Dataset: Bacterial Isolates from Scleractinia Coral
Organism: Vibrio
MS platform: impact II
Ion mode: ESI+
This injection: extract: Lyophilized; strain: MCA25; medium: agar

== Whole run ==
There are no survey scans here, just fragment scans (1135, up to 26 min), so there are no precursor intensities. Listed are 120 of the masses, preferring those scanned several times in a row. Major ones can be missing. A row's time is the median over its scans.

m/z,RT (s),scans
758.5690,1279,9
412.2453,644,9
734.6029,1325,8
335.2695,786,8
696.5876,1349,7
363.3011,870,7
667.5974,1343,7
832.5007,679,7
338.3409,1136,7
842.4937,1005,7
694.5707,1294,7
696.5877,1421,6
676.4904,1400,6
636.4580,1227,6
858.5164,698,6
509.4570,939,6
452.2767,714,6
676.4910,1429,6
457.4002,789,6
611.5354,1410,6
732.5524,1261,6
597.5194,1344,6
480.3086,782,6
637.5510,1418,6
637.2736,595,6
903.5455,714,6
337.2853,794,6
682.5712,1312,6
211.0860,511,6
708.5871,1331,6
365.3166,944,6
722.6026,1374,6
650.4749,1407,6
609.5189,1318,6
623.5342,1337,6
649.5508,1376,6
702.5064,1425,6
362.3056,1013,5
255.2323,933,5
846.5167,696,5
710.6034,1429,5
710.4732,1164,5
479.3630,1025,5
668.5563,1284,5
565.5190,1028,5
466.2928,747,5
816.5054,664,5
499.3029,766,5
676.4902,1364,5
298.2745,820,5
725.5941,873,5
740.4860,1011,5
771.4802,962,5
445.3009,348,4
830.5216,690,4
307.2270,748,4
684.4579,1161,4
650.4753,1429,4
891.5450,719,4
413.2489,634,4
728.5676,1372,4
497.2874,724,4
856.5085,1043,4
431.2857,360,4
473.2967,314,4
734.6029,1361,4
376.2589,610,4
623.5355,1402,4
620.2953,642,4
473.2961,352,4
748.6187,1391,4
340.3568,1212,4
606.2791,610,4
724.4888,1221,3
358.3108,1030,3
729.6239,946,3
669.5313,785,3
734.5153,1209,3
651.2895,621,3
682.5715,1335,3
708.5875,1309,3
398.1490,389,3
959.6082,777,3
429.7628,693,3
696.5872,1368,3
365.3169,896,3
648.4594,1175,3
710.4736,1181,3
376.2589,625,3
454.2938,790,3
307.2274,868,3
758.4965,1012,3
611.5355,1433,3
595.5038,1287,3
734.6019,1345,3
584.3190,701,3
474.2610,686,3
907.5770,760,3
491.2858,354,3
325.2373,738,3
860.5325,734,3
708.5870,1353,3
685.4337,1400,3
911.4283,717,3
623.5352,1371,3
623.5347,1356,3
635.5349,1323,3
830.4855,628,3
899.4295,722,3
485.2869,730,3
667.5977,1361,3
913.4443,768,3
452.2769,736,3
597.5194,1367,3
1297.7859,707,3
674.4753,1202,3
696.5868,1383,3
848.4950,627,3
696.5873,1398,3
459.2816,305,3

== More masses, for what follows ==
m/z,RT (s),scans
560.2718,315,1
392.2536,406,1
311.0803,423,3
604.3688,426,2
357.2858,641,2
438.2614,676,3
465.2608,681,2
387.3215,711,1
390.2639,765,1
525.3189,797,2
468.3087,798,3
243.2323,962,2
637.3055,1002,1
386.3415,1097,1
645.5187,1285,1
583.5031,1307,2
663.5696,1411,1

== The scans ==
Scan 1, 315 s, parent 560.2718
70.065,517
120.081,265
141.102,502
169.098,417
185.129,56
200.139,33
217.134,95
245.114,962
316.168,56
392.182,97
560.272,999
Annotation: Likely CC(N)C(=O)N1CCCC1C(=O)NC(Cc1ccccc1)C(=O)N1CCCC1C(=O)NC(CCC(=O)O)C(=O)O or a close isomer (C27H37N5O8, [M+H]+). Likely class: Polypeptides.
Assigned peaks:
  560.272 C27H38N5O8+ (precursor)
  245.114 C10H17N2O5+
  217.134 C13H17N2O+
  185.129 C9H17N2O2+
  169.098 C8H13N2O2+
  141.102 C7H13N2O+
  120.081 C8H10N+
  70.065 C4H8N+

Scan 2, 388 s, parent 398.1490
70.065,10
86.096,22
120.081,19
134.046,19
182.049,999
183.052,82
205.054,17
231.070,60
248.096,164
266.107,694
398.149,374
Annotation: [M+H]+ of C16H23N5O5S; best candidate, uncertain: 2-Methylthioribosyl-trans-zeatin, CSc1nc(NCC=C(C)CO)c2ncn(C3OC(CO)C(O)C3O)c2n1.
Assigned peaks:
  398.149 C16H24N5O5S+ (precursor)
  266.107 C11H16N5OS+
Structure candidates for C16H23N5O5S [M+H]+, most likely first:
  2-Methylthioribosyl-trans-zeatin, CSc1nc(NCC=C(C)CO)c2ncn(C3OC(CO)C(O)C3O)c2n1 (0.70)
  not listed (0.30)

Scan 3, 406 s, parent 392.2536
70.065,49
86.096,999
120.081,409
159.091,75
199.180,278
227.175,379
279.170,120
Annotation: [M+H]+ of C21H33N3O4; a weak lead is Leu-Leu-Phe, CC(C)CC(N)C(=O)NC(CC(C)C)C(=O)NC(Cc1ccccc1)C(=O)O or something close to it. Likely class: Polypeptides.
Assigned peaks:
  279.170 C15H23N2O3+
  227.175 C12H23N2O2+
  199.180 C11H23N2O+
  159.091 C10H11N2+
  120.081 C8H10N+
  86.096 C5H12N+
  70.065 C4H8N+
Structure candidates for C21H33N3O4 [M+H]+, most likely first:
  Leu-Leu-Phe, CC(C)CC(N)C(=O)NC(CC(C)C)C(=O)NC(Cc1ccccc1)C(=O)O (0.21)
  Ile-Leu-Phe, CCC(C)C(N)C(=O)NC(CC(C)C)C(=O)NC(Cc1ccccc1)C(=O)O (0.05)
  Leu-Ile-Phe, CCC(C)C(NC(=O)C(N)CC(C)C)C(=O)NC(Cc1ccccc1)C(=O)O (0.05)
  Ile-Ile-Phe, CCC(C)C(N)C(=O)NC(C(=O)NC(Cc1ccccc1)C(=O)O)C(C)CC (0.04)
  not listed (0.65)

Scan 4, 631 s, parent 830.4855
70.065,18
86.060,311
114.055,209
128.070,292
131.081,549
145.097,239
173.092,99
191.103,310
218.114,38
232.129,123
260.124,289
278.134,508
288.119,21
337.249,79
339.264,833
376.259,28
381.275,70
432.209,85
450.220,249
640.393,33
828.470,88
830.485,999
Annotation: Likely Amphibactin S, CCCCCCC=CCCCCCC(=O)NC(CCCN(O)C(C)=O)C(=O)NC(CCCN(O)C(C)=O)C(=O)NC(CO)C(=O)NC(CCCN(O)C(C)=O)C(=O)O or a close isomer (C38H67N7O13, [M+H]+).
Assigned peaks:
  830.485 C38H68N7O13+ (precursor)
  339.264 C19H35N2O3+
  337.249 C19H33N2O3+
  173.092 C7H13N2O3+
  145.097 C6H13N2O2+
  131.081 C5H11N2O2+
  128.070 C6H10NO2+
  114.055 C5H8NO2+
  86.060 C4H8NO+

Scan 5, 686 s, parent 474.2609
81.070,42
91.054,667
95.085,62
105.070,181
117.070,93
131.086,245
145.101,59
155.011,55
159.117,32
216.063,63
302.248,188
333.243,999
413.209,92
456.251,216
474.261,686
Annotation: LPE 18:4, C23H40NO7P, [M+H]+; lysophosphatidylethanolamine by its class-specific fragments.
Assigned peaks:
  474.261 C23H41NO7P+ (precursor)
  456.251 C23H39NO6P+ (H2O lost)
  413.209 C21H34O6P+ (C2H7NO lost)
  333.243 C21H33O3+
  302.248 C20H32NO+
  216.063 C5H15NO6P+
  155.011 C3H8O5P+
  145.101 C11H13+
  131.086 C10H11+
  117.070 C9H9+
  105.070 C8H9+
  95.085 C7H11+
  91.054 C7H7+
  81.070 C6H9+

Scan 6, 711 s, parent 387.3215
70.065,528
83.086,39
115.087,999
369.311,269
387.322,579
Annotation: [M+H]+ of C21H42N2O4; a weak lead is 3-hydroxyhexadecanoyl ornithine, CCCCCCCCCCCCCC(O)CC(=O)NC(CCCN)C(=O)O or something close to it. Likely class: Carboxylic acids and derivatives.
Assigned peaks:
  387.322 C21H43N2O4+ (precursor)
  369.311 C21H41N2O3+ (H2O lost)
  115.087 C5H11N2O+
  70.065 C4H8N+

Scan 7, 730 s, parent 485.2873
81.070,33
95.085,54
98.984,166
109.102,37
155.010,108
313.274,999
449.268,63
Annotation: Likely the lipid LPG 16:0 (C22H45O9P, [M+H]+).
Assigned peaks:
  449.268 C22H42O7P+ (2 H2O lost)
  313.274 C19H37O3+
  155.010 C3H8O5P+
  98.984 H4O4P+
  95.085 C7H11+

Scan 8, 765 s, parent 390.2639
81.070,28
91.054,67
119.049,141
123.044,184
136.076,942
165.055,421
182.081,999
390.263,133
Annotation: A weak lead: FA 14:1 amide of tyrosine, C23H35NO4, [M+H]+.
Assigned peaks:
  390.263 C23H36NO4+ (precursor)
  182.081 C9H12NO3+
  165.055 C9H9O3+
  136.076 C8H10NO+
  123.044 C7H7O2+
  119.049 C8H7O+
  91.054 C7H7+

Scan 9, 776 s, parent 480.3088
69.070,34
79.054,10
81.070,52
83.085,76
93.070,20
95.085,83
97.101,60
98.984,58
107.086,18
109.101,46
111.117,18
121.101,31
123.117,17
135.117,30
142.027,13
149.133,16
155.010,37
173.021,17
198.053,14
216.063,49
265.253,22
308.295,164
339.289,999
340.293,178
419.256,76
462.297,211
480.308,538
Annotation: [M+H]+ of LPE 18:1, C23H46NO7P (rule-based lipid annotation).
Assigned peaks:
  480.308 C23H47NO7P+ (precursor)
  462.297 C23H45NO6P+ (H2O lost)
  419.256 C21H40O6P+ (C2H7NO lost)
  339.289 C21H39O3+
  308.295 C20H38NO+
  216.063 C5H15NO6P+
  109.101 C8H13+
  98.984 H4O4P+
  97.101 C7H13+
  95.085 C7H11+
  83.085 C6H11+
  81.070 C6H9+

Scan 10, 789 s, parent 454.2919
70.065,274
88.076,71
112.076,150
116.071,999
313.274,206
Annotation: A weak lead: LPE 16:0, C21H44NO7P, [M+H]+. This scan alone may not settle the call.
Assigned peaks:
  313.274 C19H37O3+
  116.071 C5H10NO2+
  112.076 C6H10NO+
  88.076 C4H10NO+
  70.065 C4H8N+

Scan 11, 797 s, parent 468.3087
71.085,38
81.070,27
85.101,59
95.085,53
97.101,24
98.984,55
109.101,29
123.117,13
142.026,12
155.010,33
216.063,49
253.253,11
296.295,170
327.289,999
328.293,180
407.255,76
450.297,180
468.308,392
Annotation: Lipid: LPE 17:0 (C22H46NO7P, [M+H]+).
Assigned peaks:
  468.308 C22H47NO7P+ (precursor)
  450.297 C22H45NO6P+ (H2O lost)
  407.255 C20H40O6P+ (C2H7NO lost)
  327.289 C20H39O3+
  296.295 C19H38NO+
  216.063 C5H15NO6P+
  98.984 H4O4P+
  95.085 C7H11+
  85.101 C6H13+

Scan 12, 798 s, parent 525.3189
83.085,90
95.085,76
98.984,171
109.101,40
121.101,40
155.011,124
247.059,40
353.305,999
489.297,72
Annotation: A weak lead: LPG 19:1, C25H49O9P, [M+H]+.
Assigned peaks:
  489.297 C25H46O7P+ (2 H2O lost)
  353.305 C22H41O3+
  155.011 C3H8O5P+
  98.984 H4O4P+
  95.085 C7H11+
  83.085 C6H11+

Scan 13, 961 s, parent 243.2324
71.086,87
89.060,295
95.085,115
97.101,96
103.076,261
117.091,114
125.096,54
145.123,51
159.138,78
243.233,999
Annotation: Likely Pentadecanoic acid, CCCCCCCCCCCCCCC(=O)O or a close isomer (C15H30O2, [M+H]+). Likely class: Fatty Acyls.
Assigned peaks:
  243.233 C15H31O2+ (precursor)
  159.138 C9H19O2+ (C6H12 lost)
  145.123 C8H17O2+ (C7H14 lost)
  125.096 C8H13O+
  117.091 C6H13O2+
  103.076 C5H11O2+
  97.101 C7H13+
  95.085 C7H11+
  71.086 C5H11+
Structure candidates for C15H30O2 [M+H]+, most likely first:
  Pentadecanoic acid, CCCCCCCCCCCCCCC(=O)O (0.38)
  Methyl tetradecanoate, CCCCCCCCCCCCCC(=O)OC (0.07)
  not listed (0.55)

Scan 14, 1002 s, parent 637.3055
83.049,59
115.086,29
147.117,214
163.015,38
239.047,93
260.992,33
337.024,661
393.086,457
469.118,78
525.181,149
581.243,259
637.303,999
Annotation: [M+H]+ of C33H50O8P2; best candidate, uncertain: CC(C)(C)c1ccc(OP2(=O)OCC3(CO2)COP(=O)(Oc2ccc(C(C)(C)C)cc2C(C)(C)C)OC3)c(C(C)(C)C)c1.
Assigned peaks:
  637.303 C33H51O8P2+ (precursor)
  581.243 C29H43O8P2+ (C4H8 lost)
  525.181 C25H35O8P2+
  469.118 C21H27O8P2+
  393.086 C15H23O8P2+
  163.015 C5H8O4P+
  147.117 C11H15+
  83.049 C5H7O+
Structure candidates for C33H50O8P2 [M+H]+, most likely first:
  CC(C)(C)c1ccc(OP2(=O)OCC3(CO2)COP(=O)(Oc2ccc(C(C)(C)C)cc2C(C)(C)C)OC3)c(C(C)(C)C)c1 (0.64)
  not listed (0.36)

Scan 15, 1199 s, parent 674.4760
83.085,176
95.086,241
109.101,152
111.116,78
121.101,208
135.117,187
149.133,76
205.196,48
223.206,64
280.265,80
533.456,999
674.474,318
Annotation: PE 31:2, C36H68NO8P, [M+H]+; phosphatidylethanolamine by its class-specific fragments. Only the total of carbons and double bonds is known.
Assigned peaks:
  674.474 C36H69NO8P+ (precursor)
  533.456 C34H61O4+
  280.265 C18H34NO+
  223.206 C15H27O+
  205.196 C15H25+
  149.133 C11H17+
  135.117 C10H15+
  121.101 C9H13+
  111.116 C8H15+
  109.101 C8H13+
  95.086 C7H11+
  83.085 C6H11+

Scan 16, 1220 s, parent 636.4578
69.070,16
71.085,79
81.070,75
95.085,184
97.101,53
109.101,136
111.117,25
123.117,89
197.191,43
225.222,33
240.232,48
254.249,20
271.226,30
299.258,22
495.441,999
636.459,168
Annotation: [M+H]+ of PE 28:0, C33H66NO8P (rule-based lipid annotation).
Assigned peaks:
  636.459 C33H67NO8P+ (precursor)
  495.441 C31H59O4+
  240.232 C15H30NO+
  197.191 C13H25O+
  123.117 C9H15+
  109.101 C8H13+
  97.101 C7H13+
  95.085 C7H11+
  81.070 C6H9+
  71.085 C5H11+

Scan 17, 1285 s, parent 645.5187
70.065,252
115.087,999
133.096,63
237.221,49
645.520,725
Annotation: [M+H]+ of C39H68N2O5; a weak lead is CCC=CCC=CCC=CCC=CCCCCC(=O)OC(CCCCCCCC)CCCCCCC(=O)NC(CCCN)C(=O)O or something close to it. Likely class: Carboxylic acids and derivatives.
Assigned peaks:
  645.520 C39H69N2O5+ (precursor)
  237.221 C16H29O+
  133.096 C5H13N2O2+
  115.087 C5H11N2O+
  70.065 C4H8N+

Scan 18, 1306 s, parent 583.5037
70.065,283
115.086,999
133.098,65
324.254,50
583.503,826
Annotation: [M+H]+ of C34H66N2O5; a weak lead is CCCCCCCCCCCCCCC(=O)OC(CCCCCC)CCCCCCC(=O)NC(CCCN)C(=O)O or something close to it.
Assigned peaks:
  583.503 C34H67N2O5+ (precursor)
  324.254 C19H34NO3+
  133.098 C5H13N2O2+
  115.086 C5H11N2O+
  70.065 C4H8N+
Structure candidates for C34H66N2O5 [M+H]+, most likely first:
  CCCCCCCCCCCCCCC(=O)OC(CCCCCC)CCCCCCC(=O)NC(CCCN)C(=O)O (0.15)
  CCCCCCCCCCCC(CC(=O)NC(CCCN)C(=O)O)OC(=O)CCCCCCCCCCCC(C)C (in silico) (0.05)
  not listed (0.80)

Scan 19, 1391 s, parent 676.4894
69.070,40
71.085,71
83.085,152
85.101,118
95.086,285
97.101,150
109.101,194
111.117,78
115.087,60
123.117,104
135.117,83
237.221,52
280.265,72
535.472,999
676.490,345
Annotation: Lipid: PE 31:1 (C36H70NO8P, [M+H]+). Only the total of carbons and double bonds is known.
Assigned peaks:
  676.490 C36H71NO8P+ (precursor)
  535.472 C34H63O4+
  280.265 C18H34NO+
  237.221 C16H29O+
  135.117 C10H15+
  123.117 C9H15+
  111.117 C8H15+
  109.101 C8H13+
  97.101 C7H13+
  95.086 C7H11+
  85.101 C6H13+
  83.085 C6H11+
  71.085 C5H11+
  69.070 C5H9+

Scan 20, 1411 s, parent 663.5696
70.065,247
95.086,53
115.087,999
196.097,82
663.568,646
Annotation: [M+H]+ of C40H74N2O5; a weak lead is CCCCCCCC=CCCCCCCCC(=O)OC(C=CCCCCCCCC)CCCCCCC(=O)NC(CCCN)C(=O)O or something close to it.
Assigned peaks:
  663.568 C40H75N2O5+ (precursor)
  196.097 C10H14NO3+
  115.087 C5H11N2O+
  95.086 C7H11+
  70.065 C4H8N+
Structure candidates for C40H74N2O5 [M+H]+, most likely first:
  CCCCCCCC=CCCCCCCCC(=O)OC(C=CCCCCCCCC)CCCCCCC(=O)NC(CCCN)C(=O)O (0.09)
  CCCCCC=CCC=CCCCCCCCC(=O)OC(CCCCCCCC)CCCCCCCC(=O)NC(CCCN)C(=O)O (0.07)
  CCCCC=CCC=CC(CCCCCCC(=O)NC(CCCN)C(=O)O)OC(=O)CCCCCCCCCCCCCCCCC (0.06)
  CCCCCC=CCC=CCCCCCCCCCC(=O)OC(CCCCCCC)CCCCCCC(=O)NC(CCCN)C(=O)O (0.06)
  CCCCCCC=CCC=CCCCCCCCC(=O)OC(CCCCCCCC)CCCCCCC(=O)NC(CCCN)C(=O)O (0.05)
  not listed (0.67)

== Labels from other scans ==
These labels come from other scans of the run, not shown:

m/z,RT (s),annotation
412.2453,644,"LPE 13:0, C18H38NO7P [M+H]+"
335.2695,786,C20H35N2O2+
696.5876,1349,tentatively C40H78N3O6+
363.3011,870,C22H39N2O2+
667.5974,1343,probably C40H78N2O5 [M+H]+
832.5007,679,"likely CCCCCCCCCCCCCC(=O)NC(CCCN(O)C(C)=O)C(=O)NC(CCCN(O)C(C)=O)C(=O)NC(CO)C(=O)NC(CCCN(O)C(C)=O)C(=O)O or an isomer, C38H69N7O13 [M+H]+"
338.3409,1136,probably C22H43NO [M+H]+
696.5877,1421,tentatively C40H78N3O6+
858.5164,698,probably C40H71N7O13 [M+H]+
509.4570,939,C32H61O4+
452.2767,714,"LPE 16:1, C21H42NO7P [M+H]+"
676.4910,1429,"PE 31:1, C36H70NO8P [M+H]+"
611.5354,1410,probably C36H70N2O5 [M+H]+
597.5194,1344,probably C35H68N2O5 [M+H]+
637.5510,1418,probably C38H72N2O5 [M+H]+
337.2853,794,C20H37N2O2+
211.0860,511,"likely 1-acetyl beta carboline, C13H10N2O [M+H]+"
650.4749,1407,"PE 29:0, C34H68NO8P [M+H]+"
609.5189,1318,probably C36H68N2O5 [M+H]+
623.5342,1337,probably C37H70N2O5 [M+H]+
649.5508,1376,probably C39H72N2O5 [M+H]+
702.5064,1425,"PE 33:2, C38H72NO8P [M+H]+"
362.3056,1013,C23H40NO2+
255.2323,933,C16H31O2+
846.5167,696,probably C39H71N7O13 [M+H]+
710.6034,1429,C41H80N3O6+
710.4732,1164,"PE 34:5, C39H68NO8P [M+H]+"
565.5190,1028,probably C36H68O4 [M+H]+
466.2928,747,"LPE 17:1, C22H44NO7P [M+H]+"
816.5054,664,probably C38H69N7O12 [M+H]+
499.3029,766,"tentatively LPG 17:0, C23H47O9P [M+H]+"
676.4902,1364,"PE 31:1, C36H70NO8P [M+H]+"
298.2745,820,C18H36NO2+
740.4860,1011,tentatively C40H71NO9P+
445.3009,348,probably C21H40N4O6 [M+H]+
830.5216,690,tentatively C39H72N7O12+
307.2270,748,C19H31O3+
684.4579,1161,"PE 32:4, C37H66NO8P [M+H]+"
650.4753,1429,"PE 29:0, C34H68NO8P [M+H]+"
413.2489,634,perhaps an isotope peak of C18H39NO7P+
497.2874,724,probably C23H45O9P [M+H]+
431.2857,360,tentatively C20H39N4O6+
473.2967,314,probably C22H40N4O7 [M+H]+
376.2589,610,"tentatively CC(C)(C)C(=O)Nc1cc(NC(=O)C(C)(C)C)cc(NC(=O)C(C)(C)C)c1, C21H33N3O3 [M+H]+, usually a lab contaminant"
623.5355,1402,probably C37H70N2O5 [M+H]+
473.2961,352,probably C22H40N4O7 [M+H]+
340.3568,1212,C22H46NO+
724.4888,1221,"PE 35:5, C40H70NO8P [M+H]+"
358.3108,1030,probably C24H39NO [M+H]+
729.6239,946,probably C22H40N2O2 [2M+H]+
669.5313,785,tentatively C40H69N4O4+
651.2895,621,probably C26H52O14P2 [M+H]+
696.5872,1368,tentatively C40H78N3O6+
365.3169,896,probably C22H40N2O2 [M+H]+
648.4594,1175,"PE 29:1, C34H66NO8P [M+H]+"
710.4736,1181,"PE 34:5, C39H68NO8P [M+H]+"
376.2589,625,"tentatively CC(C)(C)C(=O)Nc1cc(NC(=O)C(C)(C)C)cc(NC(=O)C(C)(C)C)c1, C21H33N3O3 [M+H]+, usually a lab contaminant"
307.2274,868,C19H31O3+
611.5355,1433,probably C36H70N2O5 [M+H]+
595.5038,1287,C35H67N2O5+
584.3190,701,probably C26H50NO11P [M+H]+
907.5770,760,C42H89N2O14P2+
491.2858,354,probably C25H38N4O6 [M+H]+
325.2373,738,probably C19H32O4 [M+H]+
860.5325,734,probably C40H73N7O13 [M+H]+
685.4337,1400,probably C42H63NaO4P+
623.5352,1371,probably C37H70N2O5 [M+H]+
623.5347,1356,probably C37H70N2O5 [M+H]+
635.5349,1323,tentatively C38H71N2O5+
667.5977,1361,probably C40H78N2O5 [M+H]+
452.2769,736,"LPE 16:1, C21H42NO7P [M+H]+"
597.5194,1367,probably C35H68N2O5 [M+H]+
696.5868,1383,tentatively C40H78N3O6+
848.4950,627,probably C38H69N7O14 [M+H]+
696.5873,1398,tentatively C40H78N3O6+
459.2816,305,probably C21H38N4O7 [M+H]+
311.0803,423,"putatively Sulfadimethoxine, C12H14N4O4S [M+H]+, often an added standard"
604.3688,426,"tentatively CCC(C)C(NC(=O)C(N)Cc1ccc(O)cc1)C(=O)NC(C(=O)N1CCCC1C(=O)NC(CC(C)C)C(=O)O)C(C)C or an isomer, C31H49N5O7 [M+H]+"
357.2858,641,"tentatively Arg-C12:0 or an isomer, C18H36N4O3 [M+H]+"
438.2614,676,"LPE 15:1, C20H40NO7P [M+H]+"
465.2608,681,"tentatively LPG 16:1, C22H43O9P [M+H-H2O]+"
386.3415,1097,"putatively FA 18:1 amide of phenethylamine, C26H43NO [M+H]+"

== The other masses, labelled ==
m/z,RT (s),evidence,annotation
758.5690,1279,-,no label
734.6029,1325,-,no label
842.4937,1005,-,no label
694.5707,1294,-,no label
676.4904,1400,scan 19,"PE 31:1, C36H70NO8P [M+H]+"
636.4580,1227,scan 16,"PE 28:0, C33H66NO8P [M+H]+"
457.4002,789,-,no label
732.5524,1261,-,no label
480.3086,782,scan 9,"LPE 18:1, C23H46NO7P [M+H]+"
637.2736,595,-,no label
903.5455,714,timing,probably [2M+H]+ of the molecule that gives 452.2767 (LPE 16:1)
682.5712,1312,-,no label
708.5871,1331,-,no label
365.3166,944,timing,probably [M+H]+ of the molecule that gives 729.6239 (C22H40N2O2)
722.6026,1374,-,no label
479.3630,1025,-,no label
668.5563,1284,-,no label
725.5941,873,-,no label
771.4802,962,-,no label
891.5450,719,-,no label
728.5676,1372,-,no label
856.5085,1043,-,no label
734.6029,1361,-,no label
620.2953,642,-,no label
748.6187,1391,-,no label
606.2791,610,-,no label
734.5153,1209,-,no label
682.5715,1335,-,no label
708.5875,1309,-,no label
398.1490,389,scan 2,"tentatively 2-Methylthioribosyl-trans-zeatin, C16H23N5O5S [M+H]+"
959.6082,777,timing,probably [2M+H]+ of the molecule that gives 480.3086 (LPE 18:1)
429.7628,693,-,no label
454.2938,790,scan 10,"tentatively LPE 16:0, C21H44NO7P [M+H]+"
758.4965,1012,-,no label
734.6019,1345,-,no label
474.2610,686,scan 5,"LPE 18:4, C23H40NO7P [M+H]+"
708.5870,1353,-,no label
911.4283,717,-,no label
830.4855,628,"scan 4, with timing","likely Amphibactin S or an isomer, C38H67N7O13 [M+H]+, though it may just be [M+H-H2O]+ of the molecule that gives 848.4950 (C38H69N7O14)"
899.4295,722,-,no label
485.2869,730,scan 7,"likely LPG 16:0, C22H45O9P [M+H]+"
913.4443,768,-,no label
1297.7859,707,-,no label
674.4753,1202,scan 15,"PE 31:2, C36H68NO8P [M+H]+"
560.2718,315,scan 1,"likely CC(N)C(=O)N1CCCC1C(=O)NC(Cc1ccccc1)C(=O)N1CCCC1C(=O)NC(CCC(=O)O)C(=O)O or an isomer, C27H37N5O8 [M+H]+"
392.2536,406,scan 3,"tentatively Leu-Leu-Phe or an isomer, C21H33N3O4 [M+H]+"
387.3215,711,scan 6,"tentatively 3-hydroxyhexadecanoyl ornithine or an isomer, C21H42N2O4 [M+H]+"
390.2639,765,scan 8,"tentatively FA 14:1 amide of tyrosine, C23H35NO4 [M+H]+"
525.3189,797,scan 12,"tentatively LPG 19:1, C25H49O9P [M+H]+"
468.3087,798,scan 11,"LPE 17:0, C22H46NO7P [M+H]+"
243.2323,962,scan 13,"likely Pentadecanoic acid or an isomer, C15H30O2 [M+H]+"
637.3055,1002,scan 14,"tentatively CC(C)(C)c1ccc(OP2(=O)OCC3(CO2)COP(=O)(Oc2ccc(C(C)(C)C)cc2C(C)(C)C)OC3)c(C(C)(C)C)c1, C33H50O8P2 [M+H]+, usually a lab contaminant"
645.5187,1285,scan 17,"tentatively CCC=CCC=CCC=CCC=CCCCCC(=O)OC(CCCCCCCC)CCCCCCC(=O)NC(CCCN)C(=O)O or an isomer, C39H68N2O5 [M+H]+"
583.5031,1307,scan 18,"tentatively CCCCCCCCCCCCCCC(=O)OC(CCCCCC)CCCCCCC(=O)NC(CCCN)C(=O)O or an isomer, C34H66N2O5 [M+H]+"
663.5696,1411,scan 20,"tentatively CCCCCCCC=CCCCCCCCC(=O)OC(C=CCCCCCCCC)CCCCCCC(=O)NC(CCCN)C(=O)O or an isomer, C40H74N2O5 [M+H]+"

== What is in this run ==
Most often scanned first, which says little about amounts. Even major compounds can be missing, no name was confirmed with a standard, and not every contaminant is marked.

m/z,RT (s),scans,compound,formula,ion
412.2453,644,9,LPE 13:0,C18H38NO7P,[M+H]+
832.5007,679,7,likely CCCCCCCCCCCCCC(=O)NC(CCCN(O)C(C)=O)C(=O)NC(CCCN(O)C(C)=O)C(=O)NC(CO)C(=O)NC(CCCN(O)C(C)=O)C(=O)O or an isomer,C38H69N7O13,[M+H]+
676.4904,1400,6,PE 31:1,C36H70NO8P,[M+H]+
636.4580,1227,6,PE 28:0,C33H66NO8P,[M+H]+
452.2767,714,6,LPE 16:1,C21H42NO7P,[M+H]+
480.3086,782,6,LPE 18:1,C23H46NO7P,[M+H]+
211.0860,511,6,likely 1-acetyl beta carboline,C13H10N2O,[M+H]+
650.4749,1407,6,PE 29:0,C34H68NO8P,[M+H]+
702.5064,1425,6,PE 33:2,C38H72NO8P,[M+H]+
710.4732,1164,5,PE 34:5,C39H68NO8P,[M+H]+
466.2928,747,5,LPE 17:1,C22H44NO7P,[M+H]+
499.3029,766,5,tentatively LPG 17:0,C23H47O9P,[M+H]+
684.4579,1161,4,PE 32:4,C37H66NO8P,[M+H]+
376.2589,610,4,"tentatively CC(C)(C)C(=O)Nc1cc(NC(=O)C(C)(C)C)cc(NC(=O)C(C)(C)C)c1, usually a lab contaminant",C21H33N3O3,[M+H]+
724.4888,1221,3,PE 35:5,C40H70NO8P,[M+H]+
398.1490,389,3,tentatively 2-Methylthioribosyl-trans-zeatin,C16H23N5O5S,[M+H]+
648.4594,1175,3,PE 29:1,C34H66NO8P,[M+H]+
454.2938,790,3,tentatively LPE 16:0,C21H44NO7P,[M+H]+
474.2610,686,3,LPE 18:4,C23H40NO7P,[M+H]+
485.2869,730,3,likely LPG 16:0,C22H45O9P,[M+H]+
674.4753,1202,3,PE 31:2,C36H68NO8P,[M+H]+
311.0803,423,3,"putatively Sulfadimethoxine, often an added standard",C12H14N4O4S,[M+H]+
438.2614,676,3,LPE 15:1,C20H40NO7P,[M+H]+
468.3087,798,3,LPE 17:0,C22H46NO7P,[M+H]+
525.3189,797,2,tentatively LPG 19:1,C25H49O9P,[M+H]+
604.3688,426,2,tentatively CCC(C)C(NC(=O)C(N)Cc1ccc(O)cc1)C(=O)NC(C(=O)N1CCCC1C(=O)NC(CC(C)C)C(=O)O)C(C)C or an isomer,C31H49N5O7,[M+H]+
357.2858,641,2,tentatively Arg-C12:0 or an isomer,C18H36N4O3,[M+H]+
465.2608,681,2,tentatively LPG 16:1,C22H43O9P,[M+H-H2O]+
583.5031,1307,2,tentatively CCCCCCCCCCCCCCC(=O)OC(CCCCCC)CCCCCCC(=O)NC(CCCN)C(=O)O or an isomer,C34H66N2O5,[M+H]+
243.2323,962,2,likely Pentadecanoic acid or an isomer,C15H30O2,[M+H]+
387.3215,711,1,tentatively 3-hydroxyhexadecanoyl ornithine or an isomer,C21H42N2O4,[M+H]+
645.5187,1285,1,tentatively CCC=CCC=CCC=CCC=CCCCCC(=O)OC(CCCCCCCC)CCCCCCC(=O)NC(CCCN)C(=O)O or an isomer,C39H68N2O5,[M+H]+
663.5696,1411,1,tentatively CCCCCCCC=CCCCCCCCC(=O)OC(C=CCCCCCCCC)CCCCCCC(=O)NC(CCCN)C(=O)O or an isomer,C40H74N2O5,[M+H]+
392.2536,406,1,tentatively Leu-Leu-Phe or an isomer,C21H33N3O4,[M+H]+
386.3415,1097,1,putatively FA 18:1 amide of phenethylamine,C26H43NO,[M+H]+
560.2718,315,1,likely CC(N)C(=O)N1CCCC1C(=O)NC(Cc1ccccc1)C(=O)N1CCCC1C(=O)NC(CCC(=O)O)C(=O)O or an isomer,C27H37N5O8,[M+H]+
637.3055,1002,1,"tentatively CC(C)(C)c1ccc(OP2(=O)OCC3(CO2)COP(=O)(Oc2ccc(C(C)(C)C)cc2C(C)(C)C)OC3)c(C(C)(C)C)c1, usually a lab contaminant",C33H50O8P2,[M+H]+
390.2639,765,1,tentatively FA 14:1 amide of tyrosine,C23H35NO4,[M+H]+